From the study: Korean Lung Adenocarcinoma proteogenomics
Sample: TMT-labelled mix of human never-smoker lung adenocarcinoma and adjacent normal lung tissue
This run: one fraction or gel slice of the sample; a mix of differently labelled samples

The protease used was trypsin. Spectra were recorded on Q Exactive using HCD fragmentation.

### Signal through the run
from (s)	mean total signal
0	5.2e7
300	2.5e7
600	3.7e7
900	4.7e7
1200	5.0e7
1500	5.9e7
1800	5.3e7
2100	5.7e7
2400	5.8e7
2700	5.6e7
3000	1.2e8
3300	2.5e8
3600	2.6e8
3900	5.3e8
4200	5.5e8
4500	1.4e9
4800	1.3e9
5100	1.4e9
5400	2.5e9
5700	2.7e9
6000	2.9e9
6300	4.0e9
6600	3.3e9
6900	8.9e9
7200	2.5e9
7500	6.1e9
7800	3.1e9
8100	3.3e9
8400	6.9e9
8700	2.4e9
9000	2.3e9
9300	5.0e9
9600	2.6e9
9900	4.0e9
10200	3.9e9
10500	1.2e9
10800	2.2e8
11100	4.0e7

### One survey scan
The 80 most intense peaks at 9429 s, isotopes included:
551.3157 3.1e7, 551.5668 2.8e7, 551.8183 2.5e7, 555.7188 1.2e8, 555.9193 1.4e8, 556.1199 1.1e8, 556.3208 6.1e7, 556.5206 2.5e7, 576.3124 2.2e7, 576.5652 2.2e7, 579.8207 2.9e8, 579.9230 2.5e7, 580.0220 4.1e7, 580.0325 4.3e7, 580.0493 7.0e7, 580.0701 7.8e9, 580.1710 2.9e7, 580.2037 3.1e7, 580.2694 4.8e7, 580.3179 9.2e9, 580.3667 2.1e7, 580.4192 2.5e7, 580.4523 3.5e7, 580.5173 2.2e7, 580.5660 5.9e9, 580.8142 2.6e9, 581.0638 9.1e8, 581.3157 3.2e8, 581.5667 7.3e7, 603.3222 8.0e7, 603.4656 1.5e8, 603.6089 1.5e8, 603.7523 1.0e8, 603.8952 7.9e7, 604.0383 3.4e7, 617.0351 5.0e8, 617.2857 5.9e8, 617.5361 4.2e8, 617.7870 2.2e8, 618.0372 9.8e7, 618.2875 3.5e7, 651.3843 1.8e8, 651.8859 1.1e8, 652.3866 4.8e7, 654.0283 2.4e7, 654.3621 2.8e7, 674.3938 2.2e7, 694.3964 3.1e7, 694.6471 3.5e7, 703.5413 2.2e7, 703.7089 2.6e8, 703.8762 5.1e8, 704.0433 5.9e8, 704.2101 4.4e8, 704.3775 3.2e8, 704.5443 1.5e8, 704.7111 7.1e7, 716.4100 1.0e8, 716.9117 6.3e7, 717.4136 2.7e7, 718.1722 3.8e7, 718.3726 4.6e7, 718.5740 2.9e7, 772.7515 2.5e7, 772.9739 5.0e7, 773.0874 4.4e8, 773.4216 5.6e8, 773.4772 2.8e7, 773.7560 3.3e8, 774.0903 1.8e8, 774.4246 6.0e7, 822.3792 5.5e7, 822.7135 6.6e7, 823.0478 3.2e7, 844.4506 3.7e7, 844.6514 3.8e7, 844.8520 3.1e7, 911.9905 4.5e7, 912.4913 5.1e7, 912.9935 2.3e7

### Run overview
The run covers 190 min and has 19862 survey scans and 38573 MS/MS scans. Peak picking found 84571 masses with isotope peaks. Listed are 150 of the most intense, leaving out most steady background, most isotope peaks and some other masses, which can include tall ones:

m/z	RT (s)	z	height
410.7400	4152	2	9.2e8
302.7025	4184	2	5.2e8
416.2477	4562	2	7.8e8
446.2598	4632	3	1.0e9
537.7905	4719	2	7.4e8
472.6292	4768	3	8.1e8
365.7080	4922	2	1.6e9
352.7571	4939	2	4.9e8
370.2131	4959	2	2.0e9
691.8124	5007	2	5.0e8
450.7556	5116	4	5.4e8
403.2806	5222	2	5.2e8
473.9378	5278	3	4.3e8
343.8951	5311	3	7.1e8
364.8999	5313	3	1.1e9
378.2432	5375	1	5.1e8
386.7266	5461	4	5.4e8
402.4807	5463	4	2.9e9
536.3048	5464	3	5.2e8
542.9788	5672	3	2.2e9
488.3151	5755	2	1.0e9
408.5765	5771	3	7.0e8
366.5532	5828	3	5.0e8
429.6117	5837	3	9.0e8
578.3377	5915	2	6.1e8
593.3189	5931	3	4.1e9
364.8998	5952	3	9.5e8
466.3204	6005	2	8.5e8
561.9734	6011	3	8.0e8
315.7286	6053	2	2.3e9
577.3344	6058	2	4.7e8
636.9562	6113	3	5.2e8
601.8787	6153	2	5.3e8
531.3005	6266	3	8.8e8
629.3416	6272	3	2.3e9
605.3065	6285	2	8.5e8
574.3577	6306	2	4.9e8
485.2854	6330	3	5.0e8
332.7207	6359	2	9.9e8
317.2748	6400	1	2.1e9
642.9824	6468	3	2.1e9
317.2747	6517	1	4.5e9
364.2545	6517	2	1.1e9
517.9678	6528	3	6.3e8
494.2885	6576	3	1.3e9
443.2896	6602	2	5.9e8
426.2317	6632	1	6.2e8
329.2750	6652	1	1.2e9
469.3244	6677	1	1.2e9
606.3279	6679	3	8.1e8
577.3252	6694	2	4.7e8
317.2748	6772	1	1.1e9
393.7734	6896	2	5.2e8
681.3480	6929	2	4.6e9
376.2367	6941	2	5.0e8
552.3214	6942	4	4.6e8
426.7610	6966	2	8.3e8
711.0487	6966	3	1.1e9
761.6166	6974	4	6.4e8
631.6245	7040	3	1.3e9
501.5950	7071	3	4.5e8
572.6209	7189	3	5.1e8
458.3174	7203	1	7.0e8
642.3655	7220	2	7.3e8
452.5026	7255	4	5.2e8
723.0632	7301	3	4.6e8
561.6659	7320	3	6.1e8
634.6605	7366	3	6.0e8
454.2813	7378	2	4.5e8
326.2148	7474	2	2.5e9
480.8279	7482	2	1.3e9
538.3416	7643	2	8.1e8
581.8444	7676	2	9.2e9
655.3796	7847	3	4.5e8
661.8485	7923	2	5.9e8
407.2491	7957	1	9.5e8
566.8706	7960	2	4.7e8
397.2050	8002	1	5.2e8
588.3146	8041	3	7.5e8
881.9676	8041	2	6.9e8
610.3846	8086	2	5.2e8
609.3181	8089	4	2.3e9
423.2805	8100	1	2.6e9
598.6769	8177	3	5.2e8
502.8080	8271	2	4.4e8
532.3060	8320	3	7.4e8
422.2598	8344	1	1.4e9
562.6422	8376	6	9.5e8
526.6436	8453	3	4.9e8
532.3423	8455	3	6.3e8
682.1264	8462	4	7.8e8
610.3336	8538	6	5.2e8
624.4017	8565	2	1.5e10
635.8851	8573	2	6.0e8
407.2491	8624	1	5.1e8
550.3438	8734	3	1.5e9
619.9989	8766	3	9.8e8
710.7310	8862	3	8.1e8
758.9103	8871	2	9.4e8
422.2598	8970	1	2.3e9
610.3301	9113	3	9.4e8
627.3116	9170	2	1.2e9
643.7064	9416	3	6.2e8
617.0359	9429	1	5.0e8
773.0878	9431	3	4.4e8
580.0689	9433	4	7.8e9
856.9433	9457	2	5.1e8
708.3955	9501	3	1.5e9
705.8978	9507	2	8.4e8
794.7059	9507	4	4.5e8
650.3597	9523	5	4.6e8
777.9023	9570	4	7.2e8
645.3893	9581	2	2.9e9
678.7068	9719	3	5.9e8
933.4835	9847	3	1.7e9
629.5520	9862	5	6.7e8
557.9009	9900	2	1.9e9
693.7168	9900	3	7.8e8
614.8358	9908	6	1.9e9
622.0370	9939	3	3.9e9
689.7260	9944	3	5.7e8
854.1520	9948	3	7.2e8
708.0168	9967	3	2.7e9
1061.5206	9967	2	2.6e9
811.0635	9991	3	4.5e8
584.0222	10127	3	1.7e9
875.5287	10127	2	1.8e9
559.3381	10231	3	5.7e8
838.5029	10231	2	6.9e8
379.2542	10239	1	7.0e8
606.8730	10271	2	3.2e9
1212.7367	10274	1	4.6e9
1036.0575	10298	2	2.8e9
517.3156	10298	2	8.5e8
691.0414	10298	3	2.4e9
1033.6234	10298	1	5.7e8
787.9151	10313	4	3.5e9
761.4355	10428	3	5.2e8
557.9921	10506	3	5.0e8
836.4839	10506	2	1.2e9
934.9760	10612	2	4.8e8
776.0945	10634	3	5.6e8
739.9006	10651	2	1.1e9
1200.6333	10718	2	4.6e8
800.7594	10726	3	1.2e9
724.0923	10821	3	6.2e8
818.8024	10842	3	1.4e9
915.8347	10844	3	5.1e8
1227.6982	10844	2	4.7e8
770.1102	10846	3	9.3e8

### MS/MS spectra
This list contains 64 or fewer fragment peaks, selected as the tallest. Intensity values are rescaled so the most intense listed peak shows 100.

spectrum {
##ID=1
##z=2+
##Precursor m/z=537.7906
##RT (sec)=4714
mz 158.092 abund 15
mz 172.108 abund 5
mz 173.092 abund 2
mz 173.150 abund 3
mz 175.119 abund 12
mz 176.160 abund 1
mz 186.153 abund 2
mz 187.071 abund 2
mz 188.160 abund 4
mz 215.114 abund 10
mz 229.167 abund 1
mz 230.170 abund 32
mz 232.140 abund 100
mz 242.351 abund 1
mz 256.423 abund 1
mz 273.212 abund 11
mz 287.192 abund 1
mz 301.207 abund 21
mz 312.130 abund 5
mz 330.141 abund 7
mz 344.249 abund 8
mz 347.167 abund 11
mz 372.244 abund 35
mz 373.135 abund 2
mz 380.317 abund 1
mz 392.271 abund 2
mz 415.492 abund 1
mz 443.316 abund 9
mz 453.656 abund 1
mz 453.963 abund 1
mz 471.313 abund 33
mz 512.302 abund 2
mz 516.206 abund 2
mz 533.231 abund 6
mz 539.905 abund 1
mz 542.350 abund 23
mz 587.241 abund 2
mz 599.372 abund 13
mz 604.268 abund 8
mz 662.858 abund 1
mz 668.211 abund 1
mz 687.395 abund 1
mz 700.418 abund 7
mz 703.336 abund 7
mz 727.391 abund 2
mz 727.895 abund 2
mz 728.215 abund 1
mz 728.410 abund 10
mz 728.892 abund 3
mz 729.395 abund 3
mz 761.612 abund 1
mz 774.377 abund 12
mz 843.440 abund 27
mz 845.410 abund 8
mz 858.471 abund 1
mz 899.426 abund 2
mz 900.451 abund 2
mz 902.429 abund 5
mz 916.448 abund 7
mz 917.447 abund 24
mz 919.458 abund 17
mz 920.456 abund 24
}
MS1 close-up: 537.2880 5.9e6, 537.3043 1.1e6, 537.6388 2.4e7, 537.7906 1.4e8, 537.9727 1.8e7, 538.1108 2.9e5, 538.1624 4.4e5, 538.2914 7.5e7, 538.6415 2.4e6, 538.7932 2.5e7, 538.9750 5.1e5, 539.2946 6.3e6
Labelled peaks:
* 175.119 = y1 +R
* 232.140 = y2 +G
* 347.167 = y3 +D
* 533.231 = y5 +GE
* 604.268 = y6 +A
* 703.336 = y7 +V
* 774.377 = y8 +A
* 301.207 = b1 +(+229.16)-A
* 372.244 = b2 +A
* 471.313 = b3 +V
* 542.350 = b4 +A
* 599.372 = b5 +G
* 728.410 = b6 +E
* 843.440 = b7 +D
* 158.092 = y1-NH3
* 215.114 = y2-NH3
* 330.141 = y3-NH3
* 516.206 = y5-NH3
* 587.241 = y6-NH3
* 273.212 = a1
* 344.249 = a2
* 443.316 = a3
* 700.418 = a6
* 187.071 = internal GE
* 373.135 = internal AGED
* 230.170 = cleaved tag
Proposed peptide: (+229.16)-AAVAGEDGR
Estimated confidence: near certain
Lower-ranked matches: none found
Protein: Heterogeneous nuclear ribonucleoproteins C1/C2 (HNRNPC, P07910) (or a close relative)

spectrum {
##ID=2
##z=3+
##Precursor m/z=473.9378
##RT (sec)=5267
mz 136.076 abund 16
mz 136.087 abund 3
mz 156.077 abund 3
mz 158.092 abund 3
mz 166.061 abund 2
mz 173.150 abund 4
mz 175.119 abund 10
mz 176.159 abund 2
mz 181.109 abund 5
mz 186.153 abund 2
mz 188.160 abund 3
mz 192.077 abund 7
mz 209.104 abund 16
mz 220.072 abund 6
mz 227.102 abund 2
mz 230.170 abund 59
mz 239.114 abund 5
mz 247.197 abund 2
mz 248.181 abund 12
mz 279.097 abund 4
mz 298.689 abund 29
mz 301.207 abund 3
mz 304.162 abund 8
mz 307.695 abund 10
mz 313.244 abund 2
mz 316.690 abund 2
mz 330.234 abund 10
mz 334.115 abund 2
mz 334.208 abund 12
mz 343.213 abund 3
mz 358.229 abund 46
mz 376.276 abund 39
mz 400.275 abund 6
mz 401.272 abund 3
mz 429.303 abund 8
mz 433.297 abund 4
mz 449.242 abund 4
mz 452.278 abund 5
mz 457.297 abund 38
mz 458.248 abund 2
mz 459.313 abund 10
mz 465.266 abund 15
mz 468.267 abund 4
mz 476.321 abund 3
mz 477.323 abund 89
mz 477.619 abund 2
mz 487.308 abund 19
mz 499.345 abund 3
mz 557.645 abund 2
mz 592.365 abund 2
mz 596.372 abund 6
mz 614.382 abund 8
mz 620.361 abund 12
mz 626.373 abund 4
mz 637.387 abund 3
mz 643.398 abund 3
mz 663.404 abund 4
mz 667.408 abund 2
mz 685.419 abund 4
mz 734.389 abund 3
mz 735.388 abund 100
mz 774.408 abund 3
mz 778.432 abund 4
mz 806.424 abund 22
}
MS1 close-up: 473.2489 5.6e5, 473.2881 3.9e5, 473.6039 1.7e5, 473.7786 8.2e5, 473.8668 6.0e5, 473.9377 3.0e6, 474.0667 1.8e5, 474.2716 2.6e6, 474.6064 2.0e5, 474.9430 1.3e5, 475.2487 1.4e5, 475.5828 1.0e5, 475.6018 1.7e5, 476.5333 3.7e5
Labelled peaks:
* 376.276 = y1 +K(+229.16)
* 477.323 = y2 +T
* 614.382 = y3 +H
* 307.695 = y3²⁺
* 685.419 = y4 +A
* 343.213 = y4²⁺
* 358.229 = b1 +(+229.16)-Q
* 457.297 = b2 +V
* 620.361 = b3 +Y
* 735.388 = b4 +D
* 806.424 = b5 +A
* 459.313 = y2-H2O
* 596.372 = y3-H2O
* 298.689 = y3-H2O²⁺
* 667.408 = y4-H2O
* 334.208 = y4-H2O²⁺
* 330.234 = a1
* 429.303 = a2
* 592.365 = a3
* 778.432 = a5
* 468.267 = p-NH3³⁺
* 181.109 = internal AH-CO
* 209.104 = internal AH
* 239.114 = internal HT
* 279.097 = internal YD
* 136.076 = immonium Y
* 230.170 = cleaved tag
Proposed peptide: (+229.16)-QVYDAHTK(+229.16)
Estimated confidence: near certain
Lower-ranked matches: none found
Protein: Caveolin-1 (CAV1, Q03135)

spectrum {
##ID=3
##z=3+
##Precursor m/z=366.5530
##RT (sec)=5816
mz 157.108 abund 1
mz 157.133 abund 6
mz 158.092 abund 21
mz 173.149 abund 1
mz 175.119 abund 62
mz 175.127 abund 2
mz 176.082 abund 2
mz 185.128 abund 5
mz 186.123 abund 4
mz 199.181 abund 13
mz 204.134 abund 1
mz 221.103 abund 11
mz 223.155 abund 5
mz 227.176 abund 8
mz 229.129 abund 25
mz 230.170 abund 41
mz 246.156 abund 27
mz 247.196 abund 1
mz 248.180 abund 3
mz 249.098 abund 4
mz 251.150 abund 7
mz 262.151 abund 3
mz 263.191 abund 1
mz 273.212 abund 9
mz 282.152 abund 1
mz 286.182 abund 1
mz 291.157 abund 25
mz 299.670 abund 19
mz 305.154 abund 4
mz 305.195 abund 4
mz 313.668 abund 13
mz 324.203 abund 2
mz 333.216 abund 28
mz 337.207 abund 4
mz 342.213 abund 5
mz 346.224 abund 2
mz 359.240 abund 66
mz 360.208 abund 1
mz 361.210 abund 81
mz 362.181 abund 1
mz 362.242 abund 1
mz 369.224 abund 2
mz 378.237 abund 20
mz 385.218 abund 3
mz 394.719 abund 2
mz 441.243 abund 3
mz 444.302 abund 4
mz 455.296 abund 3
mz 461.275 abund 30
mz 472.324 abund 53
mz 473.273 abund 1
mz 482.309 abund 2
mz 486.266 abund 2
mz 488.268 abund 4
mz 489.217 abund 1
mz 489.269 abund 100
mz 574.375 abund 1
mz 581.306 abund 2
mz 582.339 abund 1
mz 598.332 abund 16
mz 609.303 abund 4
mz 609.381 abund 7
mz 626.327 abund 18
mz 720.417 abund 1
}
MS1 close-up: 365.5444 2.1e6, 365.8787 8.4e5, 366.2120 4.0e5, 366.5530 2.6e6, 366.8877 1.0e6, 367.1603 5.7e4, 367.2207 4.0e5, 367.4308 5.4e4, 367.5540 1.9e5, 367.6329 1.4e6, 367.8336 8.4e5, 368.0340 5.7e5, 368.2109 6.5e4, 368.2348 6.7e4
Labelled peaks:
* 175.119 = y1 +R
* 246.156 = y2 +A
* 359.240 = y3 +I
* 472.324 = y4 +L
* 609.381 = y5 +H
* 305.195 = y5²⁺
* 369.224 = y6²⁺ +Q
* 361.210 = b1 +(+229.16)-M
* 489.269 = b2 +Q
* 626.327 = b3 +H
* 313.668 = b3²⁺
* 157.108 = y1-H2O
* 158.092 = y1-NH3
* 229.129 = y2-NH3
* 342.213 = y3-NH3
* 455.296 = y4-NH3
* 720.417 = y6-NH3
* 609.303 = b3-NH3
* 305.154 = b3-NH3²⁺
* 333.216 = a1
* 461.275 = a2
* 598.332 = a3
* 157.133 = internal IA-CO
* 185.128 = internal IA
* 199.181 = internal LI-CO
* 223.155 = internal HL-CO
* 227.176 = internal LI
* 251.150 = internal HL
* 230.170 = cleaved tag
Proposed peptide: (+229.16)-MQHLIAR
Estimated confidence: near certain
Lower-ranked matches: none found
Protein: Pyruvate kinase PKM (PKM, P14618)

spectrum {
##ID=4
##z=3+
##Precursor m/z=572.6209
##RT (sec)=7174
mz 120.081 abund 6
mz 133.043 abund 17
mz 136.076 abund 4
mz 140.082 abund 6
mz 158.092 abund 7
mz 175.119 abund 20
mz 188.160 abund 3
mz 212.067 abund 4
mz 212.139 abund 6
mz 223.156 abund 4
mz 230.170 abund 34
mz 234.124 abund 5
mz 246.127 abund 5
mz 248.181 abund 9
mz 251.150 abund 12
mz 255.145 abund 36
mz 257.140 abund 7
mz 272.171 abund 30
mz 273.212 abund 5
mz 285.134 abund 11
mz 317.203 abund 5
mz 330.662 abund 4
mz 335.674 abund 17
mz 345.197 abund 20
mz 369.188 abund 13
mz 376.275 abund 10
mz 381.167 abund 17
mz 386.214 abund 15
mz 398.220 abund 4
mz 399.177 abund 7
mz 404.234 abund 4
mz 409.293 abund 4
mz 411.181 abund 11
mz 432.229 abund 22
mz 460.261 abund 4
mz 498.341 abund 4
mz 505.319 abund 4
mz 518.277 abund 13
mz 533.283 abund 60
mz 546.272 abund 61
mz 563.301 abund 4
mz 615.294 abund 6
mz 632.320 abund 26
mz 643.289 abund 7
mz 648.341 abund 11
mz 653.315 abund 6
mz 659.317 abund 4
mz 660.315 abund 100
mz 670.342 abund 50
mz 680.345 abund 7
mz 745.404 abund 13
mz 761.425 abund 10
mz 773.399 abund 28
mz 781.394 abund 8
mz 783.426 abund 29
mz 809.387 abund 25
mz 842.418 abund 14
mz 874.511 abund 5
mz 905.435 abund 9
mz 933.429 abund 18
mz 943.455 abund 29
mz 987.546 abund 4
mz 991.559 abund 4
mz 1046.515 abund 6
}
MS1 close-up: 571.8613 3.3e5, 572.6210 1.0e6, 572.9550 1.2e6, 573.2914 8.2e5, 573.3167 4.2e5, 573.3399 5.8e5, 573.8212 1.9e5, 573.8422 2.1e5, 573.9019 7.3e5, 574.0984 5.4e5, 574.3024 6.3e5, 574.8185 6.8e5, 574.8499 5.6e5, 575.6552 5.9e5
Labelled peaks:
* 175.119 = y1 +R
* 272.171 = y2 +P
* 386.214 = y3 +N
* 533.283 = y4 +F
* 670.342 = y5 +H
* 335.674 = y5²⁺
* 783.426 = y6 +L
* 943.455 = y7 +C(+57.02)
* 345.197 = b1 +(+229.16)-D
* 432.229 = b2 +S
* 546.272 = b3 +N
* 660.315 = b4 +N
* 773.399 = b5 +L
* 933.429 = b6 +C(+57.02)
* 1046.515 = b7 +L
* 158.092 = y1-NH3
* 255.145 = y2-NH3
* 369.188 = y3-NH3
* 653.315 = y5-NH3
* 643.289 = b4-NH3
* 317.203 = a1
* 404.234 = a2
* 518.277 = a3
* 632.320 = a4
* 745.404 = a5
* 905.435 = a6
* 223.156 = internal LH-CO
* 251.150 = internal LH
* 257.140 = internal HF-CO
* 285.134 = internal HF
* 398.220 = internal LHF
* 399.177 = internal HFN
* 411.181 = internal C(+57.02)LH
* 120.081 = immonium F
* 133.043 = immonium C(cam)
* 230.170 = cleaved tag
Proposed peptide: (+229.16)-DSNNLC(+57.02)LHFNPR
Estimated confidence: near certain
Lower-ranked matches: none found
Protein: Galectin-1 (LGALS1, P09382)

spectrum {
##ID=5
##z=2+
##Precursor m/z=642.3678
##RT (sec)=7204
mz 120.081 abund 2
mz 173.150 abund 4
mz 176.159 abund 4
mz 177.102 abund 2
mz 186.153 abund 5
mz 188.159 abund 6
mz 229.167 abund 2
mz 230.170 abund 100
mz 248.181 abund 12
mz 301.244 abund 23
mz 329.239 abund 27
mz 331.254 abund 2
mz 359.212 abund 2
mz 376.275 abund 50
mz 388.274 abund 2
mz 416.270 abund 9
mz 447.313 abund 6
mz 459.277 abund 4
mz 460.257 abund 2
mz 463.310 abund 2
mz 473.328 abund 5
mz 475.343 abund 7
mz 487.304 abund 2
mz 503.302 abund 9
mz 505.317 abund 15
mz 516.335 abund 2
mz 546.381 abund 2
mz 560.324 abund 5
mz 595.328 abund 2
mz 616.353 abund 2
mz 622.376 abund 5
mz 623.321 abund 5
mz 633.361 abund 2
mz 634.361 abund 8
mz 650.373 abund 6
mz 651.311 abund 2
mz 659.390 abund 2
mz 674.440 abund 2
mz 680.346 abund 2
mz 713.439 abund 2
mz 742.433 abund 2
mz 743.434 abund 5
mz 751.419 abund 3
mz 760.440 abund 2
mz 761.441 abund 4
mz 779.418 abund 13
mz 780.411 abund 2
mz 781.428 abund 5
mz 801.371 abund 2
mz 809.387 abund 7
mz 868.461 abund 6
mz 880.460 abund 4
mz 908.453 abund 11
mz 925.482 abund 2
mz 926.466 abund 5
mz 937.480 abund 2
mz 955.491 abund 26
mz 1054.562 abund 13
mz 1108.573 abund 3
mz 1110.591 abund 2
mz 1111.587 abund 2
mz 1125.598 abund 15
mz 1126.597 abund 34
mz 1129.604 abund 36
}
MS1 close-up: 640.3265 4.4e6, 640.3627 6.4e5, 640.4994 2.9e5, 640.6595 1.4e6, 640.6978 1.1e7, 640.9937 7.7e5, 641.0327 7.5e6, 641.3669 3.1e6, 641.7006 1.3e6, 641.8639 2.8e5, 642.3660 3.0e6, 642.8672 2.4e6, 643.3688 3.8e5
Labelled peaks:
* 376.275 = y1 +K(+229.16)
* 505.317 = y2 +E
* 634.361 = y3 +E
* 781.428 = y4 +F
* 868.461 = y5 +S
* 955.491 = y6 +S
* 329.239 = b1 +(+229.16)-V
* 416.270 = b2 +S
* 503.302 = b3 +S
* 650.373 = b4 +F
* 779.418 = b5 +E
* 908.453 = b6 +E
* 487.304 = y2-H2O
* 616.353 = y3-H2O
* 937.480 = y6-H2O
* 301.244 = a1
* 388.274 = a2
* 622.376 = a4
* 751.419 = a5
* 880.460 = a6
* 633.361 = p-H2O²⁺
* 120.081 = immonium F
* 230.170 = cleaved tag
Proposed peptide: (+229.16)-VSSFEEK(+229.16)
Estimated confidence: near certain
Lower-ranked matches: none found
Protein: Malate dehydrogenase, mitochondrial (MDH2, P40926)

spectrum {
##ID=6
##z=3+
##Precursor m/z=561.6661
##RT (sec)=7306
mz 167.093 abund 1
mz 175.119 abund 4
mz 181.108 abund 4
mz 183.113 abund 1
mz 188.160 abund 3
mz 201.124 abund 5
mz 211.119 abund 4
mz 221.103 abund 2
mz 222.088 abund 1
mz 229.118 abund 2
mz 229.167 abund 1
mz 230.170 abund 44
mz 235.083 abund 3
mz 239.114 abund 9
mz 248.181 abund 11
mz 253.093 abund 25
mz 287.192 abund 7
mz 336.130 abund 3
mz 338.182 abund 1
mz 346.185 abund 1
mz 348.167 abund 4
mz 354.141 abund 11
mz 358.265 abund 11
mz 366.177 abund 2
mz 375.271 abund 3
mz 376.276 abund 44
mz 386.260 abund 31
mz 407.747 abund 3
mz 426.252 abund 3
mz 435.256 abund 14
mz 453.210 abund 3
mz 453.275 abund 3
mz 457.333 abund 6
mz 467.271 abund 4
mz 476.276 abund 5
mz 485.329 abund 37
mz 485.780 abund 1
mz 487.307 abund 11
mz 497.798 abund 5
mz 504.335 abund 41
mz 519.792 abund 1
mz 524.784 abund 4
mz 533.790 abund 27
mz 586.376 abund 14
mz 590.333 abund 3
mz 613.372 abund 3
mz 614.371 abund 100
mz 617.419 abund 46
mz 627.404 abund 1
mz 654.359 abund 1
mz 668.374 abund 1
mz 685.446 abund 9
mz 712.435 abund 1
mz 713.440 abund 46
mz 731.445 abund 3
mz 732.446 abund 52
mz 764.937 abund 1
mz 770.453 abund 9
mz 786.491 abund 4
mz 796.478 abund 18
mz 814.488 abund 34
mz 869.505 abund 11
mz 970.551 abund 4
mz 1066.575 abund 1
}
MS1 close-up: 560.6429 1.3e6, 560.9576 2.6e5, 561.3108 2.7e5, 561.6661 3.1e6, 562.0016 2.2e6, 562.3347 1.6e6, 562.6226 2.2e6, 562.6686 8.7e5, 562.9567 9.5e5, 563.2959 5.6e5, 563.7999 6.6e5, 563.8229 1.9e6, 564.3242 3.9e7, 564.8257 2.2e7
Labelled peaks:
* 376.276 = y1 +K(+229.16)
* 504.335 = y2 +Q
* 617.419 = y3 +L
* 732.446 = y4 +D
* 869.505 = y5 +H
* 435.256 = y5²⁺
* 970.551 = y6 +T
* 485.780 = y6²⁺
* 287.192 = b1 +(+229.16)-G
* 386.260 = b2 +V
* 485.329 = b3 +V
* 614.371 = b4 +E
* 713.440 = b5 +V
* 814.488 = b6 +T
* 476.276 = b7²⁺ +H
* 1066.575 = b8 +D
* 533.790 = b8²⁺
* 590.333 = b9²⁺ +L
* 654.359 = b10²⁺ +Q
* 487.307 = y2-NH3
* 426.252 = y5-H2O²⁺
* 796.478 = b6-H2O
* 467.271 = b7-H2O²⁺
* 524.784 = b8-H2O²⁺
* 358.265 = a2
* 457.333 = a3
* 586.376 = a4
* 685.446 = a5
* 786.491 = a6
* 183.113 = internal VT-H2O
* 201.124 = internal VT
* 211.119 = internal TH-CO
* 221.103 = internal TH-H2O
* 229.118 = internal VE
* 239.114 = internal TH
* 253.093 = internal HD
* 336.130 = internal THD-H2O
* 338.182 = internal VTH
* 354.141 = internal THD
* 366.177 = internal HDL
* 453.210 = internal VTHD
* 230.170 = cleaved tag
Proposed peptide: (+229.16)-GVVEVTHDLQK(+229.16)
Estimated confidence: near certain
Lower-ranked matches: none found
Protein: Serpin H1 (SERPINH1, P50454)

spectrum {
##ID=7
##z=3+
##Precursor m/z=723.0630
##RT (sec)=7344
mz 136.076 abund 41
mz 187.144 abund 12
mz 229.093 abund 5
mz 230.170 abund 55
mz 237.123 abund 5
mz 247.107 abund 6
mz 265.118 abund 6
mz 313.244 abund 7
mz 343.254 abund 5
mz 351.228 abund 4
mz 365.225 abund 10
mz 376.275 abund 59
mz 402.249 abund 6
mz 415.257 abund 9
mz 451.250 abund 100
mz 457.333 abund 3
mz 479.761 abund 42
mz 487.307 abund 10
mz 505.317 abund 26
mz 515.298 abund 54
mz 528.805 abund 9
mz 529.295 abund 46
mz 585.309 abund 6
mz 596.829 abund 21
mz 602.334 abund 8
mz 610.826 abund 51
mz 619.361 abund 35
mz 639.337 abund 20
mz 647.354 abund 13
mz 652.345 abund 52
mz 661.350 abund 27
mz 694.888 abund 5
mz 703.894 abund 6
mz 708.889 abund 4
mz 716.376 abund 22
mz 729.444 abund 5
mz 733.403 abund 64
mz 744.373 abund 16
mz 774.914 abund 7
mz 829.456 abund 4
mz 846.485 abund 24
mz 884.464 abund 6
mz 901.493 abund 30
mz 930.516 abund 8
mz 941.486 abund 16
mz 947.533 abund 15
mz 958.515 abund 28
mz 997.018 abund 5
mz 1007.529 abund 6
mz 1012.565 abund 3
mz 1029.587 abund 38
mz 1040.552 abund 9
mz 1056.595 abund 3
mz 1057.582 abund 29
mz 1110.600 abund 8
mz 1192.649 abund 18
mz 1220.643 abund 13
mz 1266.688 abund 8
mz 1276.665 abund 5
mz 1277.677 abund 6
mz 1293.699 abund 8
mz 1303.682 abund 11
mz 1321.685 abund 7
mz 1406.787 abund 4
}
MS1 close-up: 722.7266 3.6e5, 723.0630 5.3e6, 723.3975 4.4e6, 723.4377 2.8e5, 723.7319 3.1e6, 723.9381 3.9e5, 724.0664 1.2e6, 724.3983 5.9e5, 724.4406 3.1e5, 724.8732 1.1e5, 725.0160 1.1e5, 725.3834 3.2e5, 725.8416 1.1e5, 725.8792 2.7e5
Labelled peaks:
* 376.275 = y1 +K(+229.16)
* 505.317 = y2 +E
* 619.361 = y3 +N
* 733.403 = y4 +N
* 846.485 = y5 +L
* 947.533 = y6 +T
* 1110.600 = y7 +Y
* 1266.688 = y9 +GV
* 343.254 = b1 +(+229.16)-L
* 729.444 = b4 +RTE
* 365.225 = b4²⁺
* 901.493 = b6 +GD
* 451.250 = b6²⁺
* 958.515 = b7 +G
* 479.761 = b7²⁺
* 1057.582 = b8 +V
* 529.295 = b8²⁺
* 1220.643 = b9 +Y
* 610.826 = b9²⁺
* 1321.685 = b10 +T
* 661.350 = b10²⁺
* 774.914 = b12²⁺ +LN
* 487.307 = y2-H2O
* 602.334 = y3-NH3
* 716.376 = y4-NH3
* 829.456 = y5-NH3
* 930.516 = y6-NH3
* 1192.649 = y8-NH3
* 596.829 = y8-NH3²⁺
* 884.464 = b6-NH3
* 941.486 = b7-NH3
* 1040.552 = b8-NH3
* 1303.682 = b10-H2O
* 652.345 = b10-H2O²⁺
* 708.889 = b11-H2O²⁺
* 1029.587 = a8
* 1293.699 = a10
* 229.093 = internal NN
* 237.123 = internal YT-CO
* 247.107 = internal YT-H2O
* 265.118 = internal YT
* 136.076 = immonium Y
* 230.170 = cleaved tag
Proposed peptide: (+229.16)-LRTEGDGVYTLNNEK(+229.16)
Estimated confidence: near certain
Lower-ranked matches: none found
Protein: Haptoglobin (HP, P00738)

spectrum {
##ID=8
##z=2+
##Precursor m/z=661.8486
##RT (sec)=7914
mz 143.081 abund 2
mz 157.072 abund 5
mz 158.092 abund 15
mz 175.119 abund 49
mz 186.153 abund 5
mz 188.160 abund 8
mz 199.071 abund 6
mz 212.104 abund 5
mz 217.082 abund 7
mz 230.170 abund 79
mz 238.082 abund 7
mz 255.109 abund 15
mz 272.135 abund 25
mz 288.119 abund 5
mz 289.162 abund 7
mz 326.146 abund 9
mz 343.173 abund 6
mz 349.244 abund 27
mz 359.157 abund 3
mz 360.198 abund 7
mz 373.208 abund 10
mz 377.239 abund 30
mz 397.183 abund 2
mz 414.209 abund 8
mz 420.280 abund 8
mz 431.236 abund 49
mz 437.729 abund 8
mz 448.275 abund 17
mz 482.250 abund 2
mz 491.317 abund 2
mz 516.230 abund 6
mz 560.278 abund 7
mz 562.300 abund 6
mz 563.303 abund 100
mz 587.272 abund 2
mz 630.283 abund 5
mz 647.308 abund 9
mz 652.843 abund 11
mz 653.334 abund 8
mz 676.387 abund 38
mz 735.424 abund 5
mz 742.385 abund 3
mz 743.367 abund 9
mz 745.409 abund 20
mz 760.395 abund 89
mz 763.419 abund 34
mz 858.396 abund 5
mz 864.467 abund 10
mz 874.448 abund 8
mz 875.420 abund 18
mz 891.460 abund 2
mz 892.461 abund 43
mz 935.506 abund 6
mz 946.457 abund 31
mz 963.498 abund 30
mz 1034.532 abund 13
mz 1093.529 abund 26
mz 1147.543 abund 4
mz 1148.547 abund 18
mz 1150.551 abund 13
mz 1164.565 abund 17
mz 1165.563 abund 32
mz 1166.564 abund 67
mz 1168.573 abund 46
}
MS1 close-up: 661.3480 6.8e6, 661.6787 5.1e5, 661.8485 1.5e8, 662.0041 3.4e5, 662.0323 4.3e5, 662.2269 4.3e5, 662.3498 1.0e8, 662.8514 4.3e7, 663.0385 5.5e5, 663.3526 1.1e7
Labelled peaks:
* 175.119 = y1 +R
* 289.162 = y2 +N
* 360.198 = y3 +A
* 431.236 = y4 +A
* 560.278 = y5 +E
* 647.308 = y6 +S
* 760.395 = y7 +L
* 875.420 = y8 +D
* 946.457 = y9 +A
* 377.239 = b1 +(+229.16)-F
* 448.275 = b2 +A
* 563.303 = b3 +D
* 676.387 = b4 +L
* 763.419 = b5 +S
* 892.461 = b6 +E
* 963.498 = b7 +A
* 1034.532 = b8 +A
* 158.092 = y1-NH3
* 272.135 = y2-NH3
* 343.173 = y3-NH3
* 414.209 = y4-NH3
* 630.283 = y6-NH3
* 742.385 = y7-H2O
* 743.367 = y7-NH3
* 858.396 = y8-NH3
* 745.409 = b5-H2O
* 874.448 = b6-H2O
* 349.244 = a1
* 420.280 = a2
* 735.424 = a5
* 864.467 = a6
* 935.506 = a7
* 652.843 = p-H2O²⁺
* 653.334 = p-NH3²⁺
* 143.081 = internal AA
* 199.071 = internal SE-H2O
* 217.082 = internal SE
* 288.119 = internal SEA
* 359.157 = internal SEAA
* 230.170 = cleaved tag
Proposed peptide: (+229.16)-FADLSEAANR
Estimated confidence: near certain
Lower-ranked matches: none found
Protein: Vimentin (VIM, P08670)

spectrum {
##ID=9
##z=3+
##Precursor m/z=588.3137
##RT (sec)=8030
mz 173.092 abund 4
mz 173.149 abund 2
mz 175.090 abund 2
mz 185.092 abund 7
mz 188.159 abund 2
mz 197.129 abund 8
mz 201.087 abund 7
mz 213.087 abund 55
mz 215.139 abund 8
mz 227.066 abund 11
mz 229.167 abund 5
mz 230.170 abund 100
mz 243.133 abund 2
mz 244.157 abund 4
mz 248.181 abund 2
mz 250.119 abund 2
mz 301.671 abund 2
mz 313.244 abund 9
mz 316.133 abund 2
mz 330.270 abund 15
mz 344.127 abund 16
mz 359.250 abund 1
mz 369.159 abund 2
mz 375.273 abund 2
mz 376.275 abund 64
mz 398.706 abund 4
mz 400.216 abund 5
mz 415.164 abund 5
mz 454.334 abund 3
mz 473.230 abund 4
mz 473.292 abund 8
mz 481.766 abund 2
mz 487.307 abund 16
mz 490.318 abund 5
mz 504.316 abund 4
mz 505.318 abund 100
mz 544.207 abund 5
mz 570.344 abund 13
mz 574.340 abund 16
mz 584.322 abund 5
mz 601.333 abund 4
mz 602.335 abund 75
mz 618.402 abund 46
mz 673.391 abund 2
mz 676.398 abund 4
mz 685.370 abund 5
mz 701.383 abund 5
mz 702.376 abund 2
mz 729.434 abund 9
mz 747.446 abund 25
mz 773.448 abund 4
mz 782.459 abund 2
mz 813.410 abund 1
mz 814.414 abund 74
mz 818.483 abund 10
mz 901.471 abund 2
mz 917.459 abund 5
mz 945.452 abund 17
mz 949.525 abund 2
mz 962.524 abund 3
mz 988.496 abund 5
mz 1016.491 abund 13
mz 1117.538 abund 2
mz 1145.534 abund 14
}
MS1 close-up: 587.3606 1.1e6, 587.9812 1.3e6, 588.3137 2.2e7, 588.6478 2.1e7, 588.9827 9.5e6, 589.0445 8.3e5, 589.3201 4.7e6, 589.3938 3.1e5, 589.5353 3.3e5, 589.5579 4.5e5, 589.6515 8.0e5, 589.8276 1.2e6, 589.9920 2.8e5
Labelled peaks:
* 376.275 = y1 +K(+229.16)
* 505.318 = y2 +E
* 618.402 = y3 +I
* 747.446 = y4 +E
* 818.483 = y5 +A
* 949.525 = y6 +M
* 602.335 = b3 +(+42.01)-SDK(+229.16)
* 301.671 = b3²⁺
* 814.414 = b5 +PD
* 945.452 = b6 +M
* 473.230 = b6²⁺
* 1016.491 = b7 +A
* 1145.534 = b8 +E
* 359.250 = y1-NH3
* 487.307 = y2-H2O
* 244.157 = y2-H2O²⁺
* 729.434 = y4-H2O
* 227.066 = b2-H2O
* 584.322 = b3-H2O
* 398.706 = b5-H2O²⁺
* 574.340 = a3
* 917.459 = a6
* 988.496 = a7
* 1117.538 = a8
* 173.092 = internal AE-CO
* 185.092 = internal PD-CO
* 201.087 = internal AE
* 213.087 = internal PD
* 215.139 = internal EI-CO
* 243.133 = internal EI
* 344.127 = internal PDM
* 415.164 = internal PDMA
* 473.292 = internal DK(+229.16)
* 544.207 = internal PDMAE
* 570.344 = internal DK(+229.16)P
* 685.370 = internal DK(+229.16)PD
* 701.383 = internal K(+229.16)PDM
* 230.170 = cleaved tag
Proposed peptide: (+42.01)-SDK(+229.16)PDMAEIEK(+229.16)
Estimated confidence: near certain
Lower-ranked matches: none found
Protein: Thymosin beta-4 (TMSB4X, P62328)

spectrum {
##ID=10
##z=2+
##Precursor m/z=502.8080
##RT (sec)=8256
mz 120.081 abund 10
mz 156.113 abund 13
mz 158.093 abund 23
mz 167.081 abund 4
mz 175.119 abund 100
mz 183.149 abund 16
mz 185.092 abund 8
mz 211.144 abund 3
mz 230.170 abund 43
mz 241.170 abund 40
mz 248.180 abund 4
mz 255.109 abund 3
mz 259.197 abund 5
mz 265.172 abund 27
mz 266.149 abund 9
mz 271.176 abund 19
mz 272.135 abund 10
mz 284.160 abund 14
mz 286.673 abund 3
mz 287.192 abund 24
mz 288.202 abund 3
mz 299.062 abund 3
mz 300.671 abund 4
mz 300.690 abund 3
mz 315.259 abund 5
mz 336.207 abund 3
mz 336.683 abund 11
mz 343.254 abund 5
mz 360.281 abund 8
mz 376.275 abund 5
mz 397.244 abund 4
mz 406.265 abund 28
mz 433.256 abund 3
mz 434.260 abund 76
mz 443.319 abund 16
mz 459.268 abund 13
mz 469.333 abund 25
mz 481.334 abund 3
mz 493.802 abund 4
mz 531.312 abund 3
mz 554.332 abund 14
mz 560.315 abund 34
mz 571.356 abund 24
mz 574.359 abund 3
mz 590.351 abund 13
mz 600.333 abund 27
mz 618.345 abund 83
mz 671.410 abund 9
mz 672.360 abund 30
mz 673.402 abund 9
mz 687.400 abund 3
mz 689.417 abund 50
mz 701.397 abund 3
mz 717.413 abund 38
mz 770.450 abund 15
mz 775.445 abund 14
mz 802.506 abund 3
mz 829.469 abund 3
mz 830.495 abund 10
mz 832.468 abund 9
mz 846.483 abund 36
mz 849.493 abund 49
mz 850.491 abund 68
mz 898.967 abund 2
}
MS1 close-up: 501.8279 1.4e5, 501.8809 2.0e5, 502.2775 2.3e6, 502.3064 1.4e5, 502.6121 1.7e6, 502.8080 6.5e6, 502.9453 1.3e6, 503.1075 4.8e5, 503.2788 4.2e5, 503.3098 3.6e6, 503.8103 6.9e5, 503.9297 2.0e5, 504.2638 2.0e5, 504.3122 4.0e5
Labelled peaks:
* 175.119 = y1 +R
* 288.202 = y2 +L
* 571.356 = y5 +PSV
* 287.192 = b1 +(+229.16)-G
* 434.260 = b2 +F
* 531.312 = b3 +P
* 618.345 = b4 +S
* 717.413 = b5 +V
* 830.495 = b6 +L
* 158.093 = y1-NH3
* 271.176 = y2-NH3
* 554.332 = y5-NH3
* 701.397 = y6-NH3
* 600.333 = b4-H2O
* 259.197 = a1
* 406.265 = a2
* 590.351 = a4
* 689.417 = a5
* 802.506 = a6
* 493.802 = p-H2O²⁺
* 167.081 = internal PS-H2O
* 185.092 = internal PS
* 266.149 = internal PSV-H2O
* 284.160 = internal PSV
* 397.244 = internal PSVL
* 120.081 = immonium F
* 230.170 = cleaved tag
Proposed peptide: (+229.16)-GFPSVLR
Estimated confidence: very likely
Lower-ranked matches: none found
Protein: Immunoglobulin heavy constant mu (IGHM, P01871) (or a close relative)

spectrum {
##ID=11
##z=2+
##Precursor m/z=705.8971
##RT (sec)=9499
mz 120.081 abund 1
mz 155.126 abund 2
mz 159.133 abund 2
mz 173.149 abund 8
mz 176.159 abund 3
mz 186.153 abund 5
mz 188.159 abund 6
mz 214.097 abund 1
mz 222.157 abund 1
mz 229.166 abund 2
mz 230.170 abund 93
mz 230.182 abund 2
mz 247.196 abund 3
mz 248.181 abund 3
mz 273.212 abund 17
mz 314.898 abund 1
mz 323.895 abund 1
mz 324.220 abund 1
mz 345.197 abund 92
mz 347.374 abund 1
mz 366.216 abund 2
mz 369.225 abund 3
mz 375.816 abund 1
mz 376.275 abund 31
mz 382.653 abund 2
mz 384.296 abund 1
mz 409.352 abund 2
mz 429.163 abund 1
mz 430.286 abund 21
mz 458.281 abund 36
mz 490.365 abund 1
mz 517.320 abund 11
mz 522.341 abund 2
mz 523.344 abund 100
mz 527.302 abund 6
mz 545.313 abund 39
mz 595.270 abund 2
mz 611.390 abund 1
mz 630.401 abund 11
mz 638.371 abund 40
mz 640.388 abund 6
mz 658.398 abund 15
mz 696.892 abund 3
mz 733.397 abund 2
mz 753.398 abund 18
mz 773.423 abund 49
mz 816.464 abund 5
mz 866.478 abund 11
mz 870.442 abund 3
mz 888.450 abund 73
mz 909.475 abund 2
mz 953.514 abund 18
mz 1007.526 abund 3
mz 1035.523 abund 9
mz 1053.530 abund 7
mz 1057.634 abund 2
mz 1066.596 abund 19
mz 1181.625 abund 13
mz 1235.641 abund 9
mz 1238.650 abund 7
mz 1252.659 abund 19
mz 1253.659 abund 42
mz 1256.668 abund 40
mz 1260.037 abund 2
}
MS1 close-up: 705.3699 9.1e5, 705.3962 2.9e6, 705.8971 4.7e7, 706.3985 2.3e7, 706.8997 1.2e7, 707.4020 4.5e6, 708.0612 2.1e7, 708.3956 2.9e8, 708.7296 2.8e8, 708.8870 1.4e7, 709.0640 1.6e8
Labelled peaks:
* 376.275 = y1 +K(+229.16)
* 523.344 = y2 +F
* 638.371 = y3 +D
* 753.398 = y4 +D
* 866.478 = y5 +L
* 953.514 = y6 +S
* 1066.596 = y7 +L
* 345.197 = b1 +(+229.16)-D
* 458.281 = b2 +L
* 545.313 = b3 +S
* 658.398 = b4 +L
* 773.423 = b5 +D
* 888.450 = b6 +D
* 1035.523 = b7 +F
* 527.302 = b3-H2O
* 640.388 = b4-H2O
* 870.442 = b6-H2O
* 430.286 = a2
* 517.320 = a3
* 630.401 = a4
* 1007.526 = a7
* 696.892 = p-H2O²⁺
* 120.081 = immonium F
* 230.170 = cleaved tag
Proposed peptide: (+229.16)-DLSLDDFK(+229.16)
Estimated confidence: near certain
Lower-ranked matches: none found
Protein: Thioredoxin-dependent peroxide reductase, mitochondrial (PRDX3, P30048)

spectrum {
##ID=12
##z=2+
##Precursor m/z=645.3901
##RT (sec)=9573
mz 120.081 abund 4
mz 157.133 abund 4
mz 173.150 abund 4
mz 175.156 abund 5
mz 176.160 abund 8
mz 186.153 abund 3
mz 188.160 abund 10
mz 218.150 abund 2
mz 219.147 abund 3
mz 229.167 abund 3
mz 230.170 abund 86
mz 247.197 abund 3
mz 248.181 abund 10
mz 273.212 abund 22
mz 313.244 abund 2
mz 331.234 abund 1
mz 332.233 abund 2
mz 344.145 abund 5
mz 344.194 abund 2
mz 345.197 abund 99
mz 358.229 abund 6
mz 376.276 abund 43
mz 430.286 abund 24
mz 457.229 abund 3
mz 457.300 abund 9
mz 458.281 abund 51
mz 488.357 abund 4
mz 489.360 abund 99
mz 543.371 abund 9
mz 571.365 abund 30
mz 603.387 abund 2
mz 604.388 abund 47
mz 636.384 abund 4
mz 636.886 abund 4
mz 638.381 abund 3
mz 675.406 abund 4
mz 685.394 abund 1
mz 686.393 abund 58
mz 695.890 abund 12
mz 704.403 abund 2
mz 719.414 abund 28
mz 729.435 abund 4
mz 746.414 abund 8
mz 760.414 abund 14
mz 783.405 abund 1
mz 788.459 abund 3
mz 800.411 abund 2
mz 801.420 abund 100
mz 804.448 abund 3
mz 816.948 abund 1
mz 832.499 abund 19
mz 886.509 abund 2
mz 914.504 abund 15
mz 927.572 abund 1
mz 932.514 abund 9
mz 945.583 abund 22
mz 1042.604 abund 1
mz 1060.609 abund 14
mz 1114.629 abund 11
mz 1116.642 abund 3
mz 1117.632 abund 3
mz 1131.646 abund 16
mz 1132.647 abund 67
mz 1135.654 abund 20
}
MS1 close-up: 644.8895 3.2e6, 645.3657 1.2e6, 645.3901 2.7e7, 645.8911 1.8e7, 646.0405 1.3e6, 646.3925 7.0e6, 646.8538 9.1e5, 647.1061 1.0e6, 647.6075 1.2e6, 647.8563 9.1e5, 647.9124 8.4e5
Labelled peaks:
* 376.276 = y1 +K(+229.16)
* 489.360 = y2 +L
* 604.388 = y3 +D
* 719.414 = y4 +D
* 832.499 = y5 +I
* 945.583 = y6 +L
* 345.197 = b1 +(+229.16)-D
* 458.281 = b2 +L
* 571.365 = b3 +I
* 686.393 = b4 +D
* 801.420 = b5 +D
* 914.504 = b6 +L
* 927.572 = y6-H2O
* 783.405 = b5-H2O
* 430.286 = a2
* 543.371 = a3
* 886.509 = a6
* 636.384 = p-H2O²⁺
* 344.145 = internal IDD
* 457.229 = internal LIDD
* 230.170 = cleaved tag
* 636.886 = p-H2O²⁺ isotope
Proposed peptide: (+229.16)-DLIDDLK(+229.16)
Estimated confidence: toss-up
Lower-ranked matches: (+229.16)-DLLDDLK(+229.16) - toss-up
I/L variants: identical fragment masses.
Protein: Annexin A5 (ANXA5, P08758) (or a close relative)

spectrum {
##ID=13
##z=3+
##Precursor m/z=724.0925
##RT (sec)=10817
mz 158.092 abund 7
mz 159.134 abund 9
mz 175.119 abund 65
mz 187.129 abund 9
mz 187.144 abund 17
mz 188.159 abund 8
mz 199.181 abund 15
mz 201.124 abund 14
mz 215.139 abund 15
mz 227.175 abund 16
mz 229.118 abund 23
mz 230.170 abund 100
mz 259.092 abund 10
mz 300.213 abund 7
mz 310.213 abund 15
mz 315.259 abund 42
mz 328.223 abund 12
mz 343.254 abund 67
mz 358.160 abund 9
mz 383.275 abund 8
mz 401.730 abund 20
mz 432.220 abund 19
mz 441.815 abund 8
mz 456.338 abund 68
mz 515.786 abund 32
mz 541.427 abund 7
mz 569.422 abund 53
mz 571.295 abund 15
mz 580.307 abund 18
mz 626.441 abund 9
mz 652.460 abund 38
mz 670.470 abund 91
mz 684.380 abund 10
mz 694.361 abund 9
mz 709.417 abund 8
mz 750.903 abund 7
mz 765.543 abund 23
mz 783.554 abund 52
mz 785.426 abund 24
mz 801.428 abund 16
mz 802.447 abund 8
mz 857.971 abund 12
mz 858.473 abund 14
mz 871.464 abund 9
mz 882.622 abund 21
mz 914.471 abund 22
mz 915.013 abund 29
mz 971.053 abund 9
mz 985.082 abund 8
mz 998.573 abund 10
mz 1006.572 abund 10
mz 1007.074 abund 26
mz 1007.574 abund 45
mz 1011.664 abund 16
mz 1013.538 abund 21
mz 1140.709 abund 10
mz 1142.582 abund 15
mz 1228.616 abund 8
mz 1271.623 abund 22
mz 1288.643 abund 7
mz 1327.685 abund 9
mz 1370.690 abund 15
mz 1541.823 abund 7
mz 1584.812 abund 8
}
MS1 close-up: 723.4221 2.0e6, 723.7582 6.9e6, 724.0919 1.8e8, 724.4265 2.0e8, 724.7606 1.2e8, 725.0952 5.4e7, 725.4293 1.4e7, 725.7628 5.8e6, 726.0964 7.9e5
Labelled peaks:
* 175.119 = y1 +R
* 432.220 = y3 +QE
* 802.447 = y6 +TLR
* 401.730 = y6²⁺
* 515.786 = y8²⁺ +VE
* 580.307 = y9²⁺ +E
* 1288.643 = y10 +E
* 694.361 = y11²⁺ +V
* 750.903 = y12²⁺ +I
* 801.428 = y13²⁺ +T
* 857.971 = y14²⁺ +I
* 343.254 = b1 +(+229.16)-I
* 456.338 = b2 +L
* 569.422 = b3 +I
* 670.470 = b4 +T
* 783.554 = b5 +I
* 882.622 = b6 +V
* 1011.664 = b7 +E
* 1140.709 = b8 +E
* 998.573 = b15²⁺
* 158.092 = y1-NH3
* 571.295 = y4-NH3
* 684.380 = y5-NH3
* 785.426 = y6-NH3
* 914.471 = y7-NH3
* 1013.538 = y8-NH3
* 1142.582 = y9-NH3
* 1271.623 = y10-NH3
* 1370.690 = y11-NH3
* 1584.812 = y13-NH3
* 652.460 = b4-H2O
* 765.543 = b5-H2O
* 315.259 = a1
* 541.427 = a3
* 187.144 = internal IT-CO
* 199.181 = internal LI-CO
* 201.124 = internal VE-CO
* 215.139 = internal IT
* 227.175 = internal LI
* 229.118 = internal VE
* 259.092 = internal EE
* 310.213 = internal LIT-H2O
* 328.223 = internal LIT
* 358.160 = internal VEE
* 230.170 = cleaved tag
* 858.473 = y14²⁺ isotope
Proposed peptide: (+229.16)-ILITIVEEVETLRQER
Estimated confidence: near certain
Lower-ranked matches: none found
Protein: Plectin (PLEC, Q15149)

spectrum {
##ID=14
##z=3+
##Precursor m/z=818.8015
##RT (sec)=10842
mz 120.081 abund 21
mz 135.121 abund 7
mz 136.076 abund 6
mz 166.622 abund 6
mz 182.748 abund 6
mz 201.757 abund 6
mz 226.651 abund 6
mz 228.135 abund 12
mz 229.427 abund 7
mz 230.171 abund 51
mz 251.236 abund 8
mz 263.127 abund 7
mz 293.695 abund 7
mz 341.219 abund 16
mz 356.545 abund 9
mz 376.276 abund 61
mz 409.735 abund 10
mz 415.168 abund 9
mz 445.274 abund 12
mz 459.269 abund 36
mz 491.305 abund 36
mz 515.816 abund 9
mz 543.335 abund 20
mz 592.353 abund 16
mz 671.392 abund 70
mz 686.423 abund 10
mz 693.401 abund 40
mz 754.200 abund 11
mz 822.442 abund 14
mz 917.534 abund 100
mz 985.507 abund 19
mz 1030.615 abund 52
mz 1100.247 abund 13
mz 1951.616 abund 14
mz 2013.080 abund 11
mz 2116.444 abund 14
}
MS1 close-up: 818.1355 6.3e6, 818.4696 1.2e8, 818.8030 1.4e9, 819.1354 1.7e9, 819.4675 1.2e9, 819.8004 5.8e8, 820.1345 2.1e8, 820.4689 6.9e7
Labelled peaks:
* 376.276 = y1 +K(+229.16)
* 491.305 = y2 +D
* 592.353 = y3 +T
* 693.401 = y4 +T
* 822.442 = y5 +E
* 985.507 = y6 +Y
* 543.335 = b3 +(+229.16)-LAE
* 671.392 = b4 +Q
* 917.534 = b6 +FV
* 1030.615 = b7 +L
* 228.135 = internal LN
* 341.219 = internal LLN
* 120.081 = immonium F
* 136.076 = immonium Y
* 230.171 = cleaved tag
Proposed peptide: (+229.16)-LAEQFVLLNLVYETTDK(+229.16)
Estimated confidence: near certain
Lower-ranked matches: none found
Protein: Anterior gradient protein 2 homolog (AGR2, O95994)

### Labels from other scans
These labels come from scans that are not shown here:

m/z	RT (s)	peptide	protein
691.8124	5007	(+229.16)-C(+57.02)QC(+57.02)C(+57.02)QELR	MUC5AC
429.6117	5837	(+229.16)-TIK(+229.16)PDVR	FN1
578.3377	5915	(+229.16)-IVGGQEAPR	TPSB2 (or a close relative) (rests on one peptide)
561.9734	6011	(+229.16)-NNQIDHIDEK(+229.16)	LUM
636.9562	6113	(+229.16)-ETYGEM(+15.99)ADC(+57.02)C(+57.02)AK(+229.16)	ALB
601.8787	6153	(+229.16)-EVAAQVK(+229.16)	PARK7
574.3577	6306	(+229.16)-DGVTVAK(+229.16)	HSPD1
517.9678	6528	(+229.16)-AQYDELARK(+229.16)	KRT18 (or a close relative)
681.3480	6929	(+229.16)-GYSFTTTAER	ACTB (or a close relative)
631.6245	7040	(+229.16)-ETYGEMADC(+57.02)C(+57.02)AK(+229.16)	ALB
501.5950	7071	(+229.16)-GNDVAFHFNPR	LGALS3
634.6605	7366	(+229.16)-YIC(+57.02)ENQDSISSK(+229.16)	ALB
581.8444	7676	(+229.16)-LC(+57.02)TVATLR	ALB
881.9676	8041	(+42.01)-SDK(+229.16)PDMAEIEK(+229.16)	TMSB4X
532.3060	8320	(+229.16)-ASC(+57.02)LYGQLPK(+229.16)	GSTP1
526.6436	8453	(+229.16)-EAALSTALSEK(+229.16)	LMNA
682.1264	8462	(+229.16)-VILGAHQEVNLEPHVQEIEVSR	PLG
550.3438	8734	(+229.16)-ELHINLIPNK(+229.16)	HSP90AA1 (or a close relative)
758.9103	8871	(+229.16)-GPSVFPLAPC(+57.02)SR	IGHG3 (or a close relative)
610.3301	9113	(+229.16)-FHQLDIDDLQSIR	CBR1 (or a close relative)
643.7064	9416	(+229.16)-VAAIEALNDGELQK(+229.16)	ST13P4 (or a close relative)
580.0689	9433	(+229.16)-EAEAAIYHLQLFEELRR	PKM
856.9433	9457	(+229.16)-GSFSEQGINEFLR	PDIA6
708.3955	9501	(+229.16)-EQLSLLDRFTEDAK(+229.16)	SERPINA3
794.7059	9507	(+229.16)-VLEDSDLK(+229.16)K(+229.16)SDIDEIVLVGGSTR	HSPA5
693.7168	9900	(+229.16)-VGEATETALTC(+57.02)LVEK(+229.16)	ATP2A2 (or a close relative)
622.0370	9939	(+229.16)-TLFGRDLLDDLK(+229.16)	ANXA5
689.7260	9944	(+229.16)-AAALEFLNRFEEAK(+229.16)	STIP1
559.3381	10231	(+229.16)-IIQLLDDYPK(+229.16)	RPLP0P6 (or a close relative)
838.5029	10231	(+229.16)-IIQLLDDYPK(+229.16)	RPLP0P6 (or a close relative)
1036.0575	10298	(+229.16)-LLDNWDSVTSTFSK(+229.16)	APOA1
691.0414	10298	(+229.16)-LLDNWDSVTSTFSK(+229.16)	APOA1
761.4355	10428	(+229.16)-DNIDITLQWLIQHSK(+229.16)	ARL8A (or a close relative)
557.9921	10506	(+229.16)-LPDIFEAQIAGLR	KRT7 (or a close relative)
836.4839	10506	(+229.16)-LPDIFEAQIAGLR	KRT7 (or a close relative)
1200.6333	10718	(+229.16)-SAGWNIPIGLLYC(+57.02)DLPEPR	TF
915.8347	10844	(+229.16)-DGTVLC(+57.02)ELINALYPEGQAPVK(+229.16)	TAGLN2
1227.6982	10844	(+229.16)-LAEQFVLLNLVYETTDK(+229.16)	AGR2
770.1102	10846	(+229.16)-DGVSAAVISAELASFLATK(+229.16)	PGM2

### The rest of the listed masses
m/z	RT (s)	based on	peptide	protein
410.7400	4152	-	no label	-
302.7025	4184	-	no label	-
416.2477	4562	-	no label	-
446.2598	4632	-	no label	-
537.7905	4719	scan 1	(+229.16)-AAVAGEDGR	HNRNPC (or a close relative)
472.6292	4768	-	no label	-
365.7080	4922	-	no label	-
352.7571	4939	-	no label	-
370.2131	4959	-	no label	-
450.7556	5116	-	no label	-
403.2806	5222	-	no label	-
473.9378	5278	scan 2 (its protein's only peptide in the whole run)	(+229.16)-QVYDAHTK(+229.16)	CAV1 (rests on one peptide)
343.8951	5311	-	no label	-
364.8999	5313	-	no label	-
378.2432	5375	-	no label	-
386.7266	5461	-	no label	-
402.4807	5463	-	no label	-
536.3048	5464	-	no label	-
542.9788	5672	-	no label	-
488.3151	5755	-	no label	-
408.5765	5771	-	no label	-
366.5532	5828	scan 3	(+229.16)-MQHLIAR	PKM
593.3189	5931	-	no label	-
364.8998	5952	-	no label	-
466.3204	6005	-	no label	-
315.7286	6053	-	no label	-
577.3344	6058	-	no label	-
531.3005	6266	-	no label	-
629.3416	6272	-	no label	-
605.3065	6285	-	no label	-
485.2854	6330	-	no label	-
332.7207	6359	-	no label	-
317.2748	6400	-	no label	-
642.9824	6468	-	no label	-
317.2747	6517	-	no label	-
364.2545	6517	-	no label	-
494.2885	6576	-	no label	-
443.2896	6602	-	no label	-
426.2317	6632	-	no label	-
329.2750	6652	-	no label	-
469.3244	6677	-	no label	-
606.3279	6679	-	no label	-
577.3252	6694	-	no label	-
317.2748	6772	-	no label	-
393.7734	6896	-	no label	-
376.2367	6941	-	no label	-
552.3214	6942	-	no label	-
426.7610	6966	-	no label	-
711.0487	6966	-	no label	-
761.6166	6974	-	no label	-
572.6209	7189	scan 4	(+229.16)-DSNNLC(+57.02)LHFNPR	LGALS1
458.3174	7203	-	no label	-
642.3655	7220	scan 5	(+229.16)-VSSFEEK(+229.16)	MDH2
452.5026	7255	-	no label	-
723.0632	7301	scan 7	(+229.16)-LRTEGDGVYTLNNEK(+229.16)	HP
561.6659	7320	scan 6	(+229.16)-GVVEVTHDLQK(+229.16)	SERPINH1
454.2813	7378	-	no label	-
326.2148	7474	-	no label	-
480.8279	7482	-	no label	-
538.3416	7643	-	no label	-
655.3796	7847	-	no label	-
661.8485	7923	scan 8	(+229.16)-FADLSEAANR	VIM
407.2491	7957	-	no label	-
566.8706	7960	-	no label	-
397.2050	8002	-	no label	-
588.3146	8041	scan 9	(+42.01)-SDK(+229.16)PDMAEIEK(+229.16)	TMSB4X
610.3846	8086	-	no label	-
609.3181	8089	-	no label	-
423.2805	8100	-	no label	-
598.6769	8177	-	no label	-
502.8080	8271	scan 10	(+229.16)-GFPSVLR	IGHM (or a close relative)
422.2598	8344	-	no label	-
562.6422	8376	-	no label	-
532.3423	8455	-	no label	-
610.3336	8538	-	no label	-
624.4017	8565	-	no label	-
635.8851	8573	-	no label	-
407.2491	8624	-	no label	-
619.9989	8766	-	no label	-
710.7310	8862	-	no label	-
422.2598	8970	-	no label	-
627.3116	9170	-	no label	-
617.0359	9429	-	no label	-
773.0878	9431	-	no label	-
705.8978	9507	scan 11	(+229.16)-DLSLDDFK(+229.16)	PRDX3
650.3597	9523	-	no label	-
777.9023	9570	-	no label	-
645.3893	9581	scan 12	(+229.16)-DLIDDLK(+229.16) (I or L uncertain)	ANXA5 (or a close relative)
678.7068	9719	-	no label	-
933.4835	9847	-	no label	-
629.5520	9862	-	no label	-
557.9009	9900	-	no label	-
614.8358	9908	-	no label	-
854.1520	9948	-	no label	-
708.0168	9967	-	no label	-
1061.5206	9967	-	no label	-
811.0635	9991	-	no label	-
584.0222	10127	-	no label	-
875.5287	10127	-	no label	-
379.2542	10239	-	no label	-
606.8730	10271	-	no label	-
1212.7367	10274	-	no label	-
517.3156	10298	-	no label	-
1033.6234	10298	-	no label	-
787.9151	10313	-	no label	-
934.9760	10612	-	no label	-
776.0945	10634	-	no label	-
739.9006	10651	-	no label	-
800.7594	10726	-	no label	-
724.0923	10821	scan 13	(+229.16)-ILITIVEEVETLRQER	PLEC
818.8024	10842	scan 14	(+229.16)-LAEQFVLLNLVYETTDK(+229.16)	AGR2

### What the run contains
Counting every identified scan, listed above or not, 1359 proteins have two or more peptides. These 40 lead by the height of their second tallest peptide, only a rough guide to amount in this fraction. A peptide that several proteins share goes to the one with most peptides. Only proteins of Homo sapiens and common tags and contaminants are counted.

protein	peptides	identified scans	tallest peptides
Albumin (ALB, P02768)	61	153	9.2e9 4.5e9 1.3e9
Annexin A5 (ANXA5, P08758)	7	17	3.9e9 2.9e9 3.8e7
Pyruvate kinase PKM (PKM, P14618)	16	27	7.8e9 5.0e8 4.8e7
Plectin (PLEC, Q15149)	41	47	6.2e8 4.4e8 1.8e8
Vimentin (VIM, P08670)	30	42	5.9e8 4.0e8 3.0e8
Aldehyde dehydrogenase 1A1 (ALDH1A1, P00352)	6	18	1.2e9 3.9e8 2.8e8
Actin, cytoplasmic 1 (ACTB, P60709) (or a close relative)	22	37	4.6e9 3.6e8 6.3e7
Collagen alpha-3(VI) chain (COL6A3, P12111)	23	30	3.6e8 3.5e8 1.8e8
Lumican (LUM, P51884)	4	8	8.0e8 3.3e8 2.7e7
Spectrin alpha chain, non-erythrocytic 1 (SPTAN1, Q13813)	13	19	4.1e8 3.1e8 1.4e8
Immunoglobulin heavy constant mu (IGHM, P01871)	4	8	4.4e8 3.0e8 1.1e8
Prelamin-A/C (LMNA, P02545)	15	34	4.9e8 2.6e8 1.3e8
Periostin (POSTN, Q15063)	11	15	3.9e8 2.5e8 2.7e7
Anterior gradient protein 2 homolog (AGR2, O95994)	8	11	1.4e9 2.3e8 1.9e7
Haptoglobin (HP, P00738)	5	10	4.6e8 2.3e8 4.7e7
Nucleophosmin (NPM1, P06748)	3	5	4.0e8 2.3e8 3.7e6
Keratin, type II cytoskeletal 7 (KRT7, P08729)	10	16	1.2e9 2.2e8 1.8e7
Prohibitin-2 (PHB2, Q99623)	5	10	2.8e8 2.1e8 2.1e8
Fibronectin (FN1, P02751)	32	43	9.0e8 2.0e8 1.5e8
Endoplasmin (HSP90B1, P14625)	9	11	3.9e8 2.0e8 2.5e7
Mucin-5AC (MUC5AC, P98088)	28	46	5.0e8 1.9e8 1.7e8
Clathrin heavy chain 1 (CLTC, Q00610)	9	12	3.4e8 1.9e8 6.7e7
Protein disulfide-isomerase A6 (PDIA6, Q15084)	5	9	5.1e8 1.9e8 1.7e7
14-3-3 protein theta (YWHAQ, P27348)	3	6	9.3e8 1.9e8 3.4e6
Spectrin beta chain, non-erythrocytic 1 (SPTBN1, Q01082)	18	24	2.3e8 1.7e8 1.7e8
Alpha-1-antitrypsin (SERPINA1, P01009)	11	23	2.7e8 1.7e8 2.8e7
Stathmin (STMN1, P16949)	2	5	2.7e8 1.7e8
Immunoglobulin gamma-1 heavy chain (P0DOX5)	12	18	2.6e8 1.5e8 8.2e7
Carbonic anhydrase 2 (CA2, P00918)	6	16	1.7e8 1.5e8 2.6e7
LIM and SH3 domain protein 1 (LASP1, Q14847)	5	8	1.5e8 1.5e8 7.0e7
Actin-related protein 2/3 complex subunit 4 (ARPC4, P59998)	4	5	3.6e8 1.5e8 2.9e6
Filamin-A (FLNA, P21333)	26	40	2.5e8 1.4e8 5.9e7
WD repeat-containing protein 1 (WDR1, O75083)	6	10	3.2e8 1.4e8 3.1e7
Myosin-9 (MYH9, P35579)	34	44	2.2e8 1.3e8 6.9e7
Keratin, type I cytoskeletal 19 (KRT19, P08727)	21	38	2.7e8 1.3e8 1.1e8
Spliceosome RNA helicase DDX39B (DDX39B, Q13838)	6	8	1.6e8 1.2e8 7.0e6
Programmed cell death 6-interacting protein (PDCD6IP, Q8WUM4)	6	8	1.5e8 1.2e8 2.3e7
Sarcoplasmic/endoplasmic reticulum calcium ATPase 2 (ATP2A2, P16615)	6	8	7.8e8 1.2e8 1.5e7
Glyceraldehyde-3-phosphate dehydrogenase (GAPDH, P04406)	18	29	1.2e8 1.1e8 4.7e7
Keratin, type II cytoskeletal 8 (KRT8, P05787)	19	27	1.7e8 1.1e8 2.9e7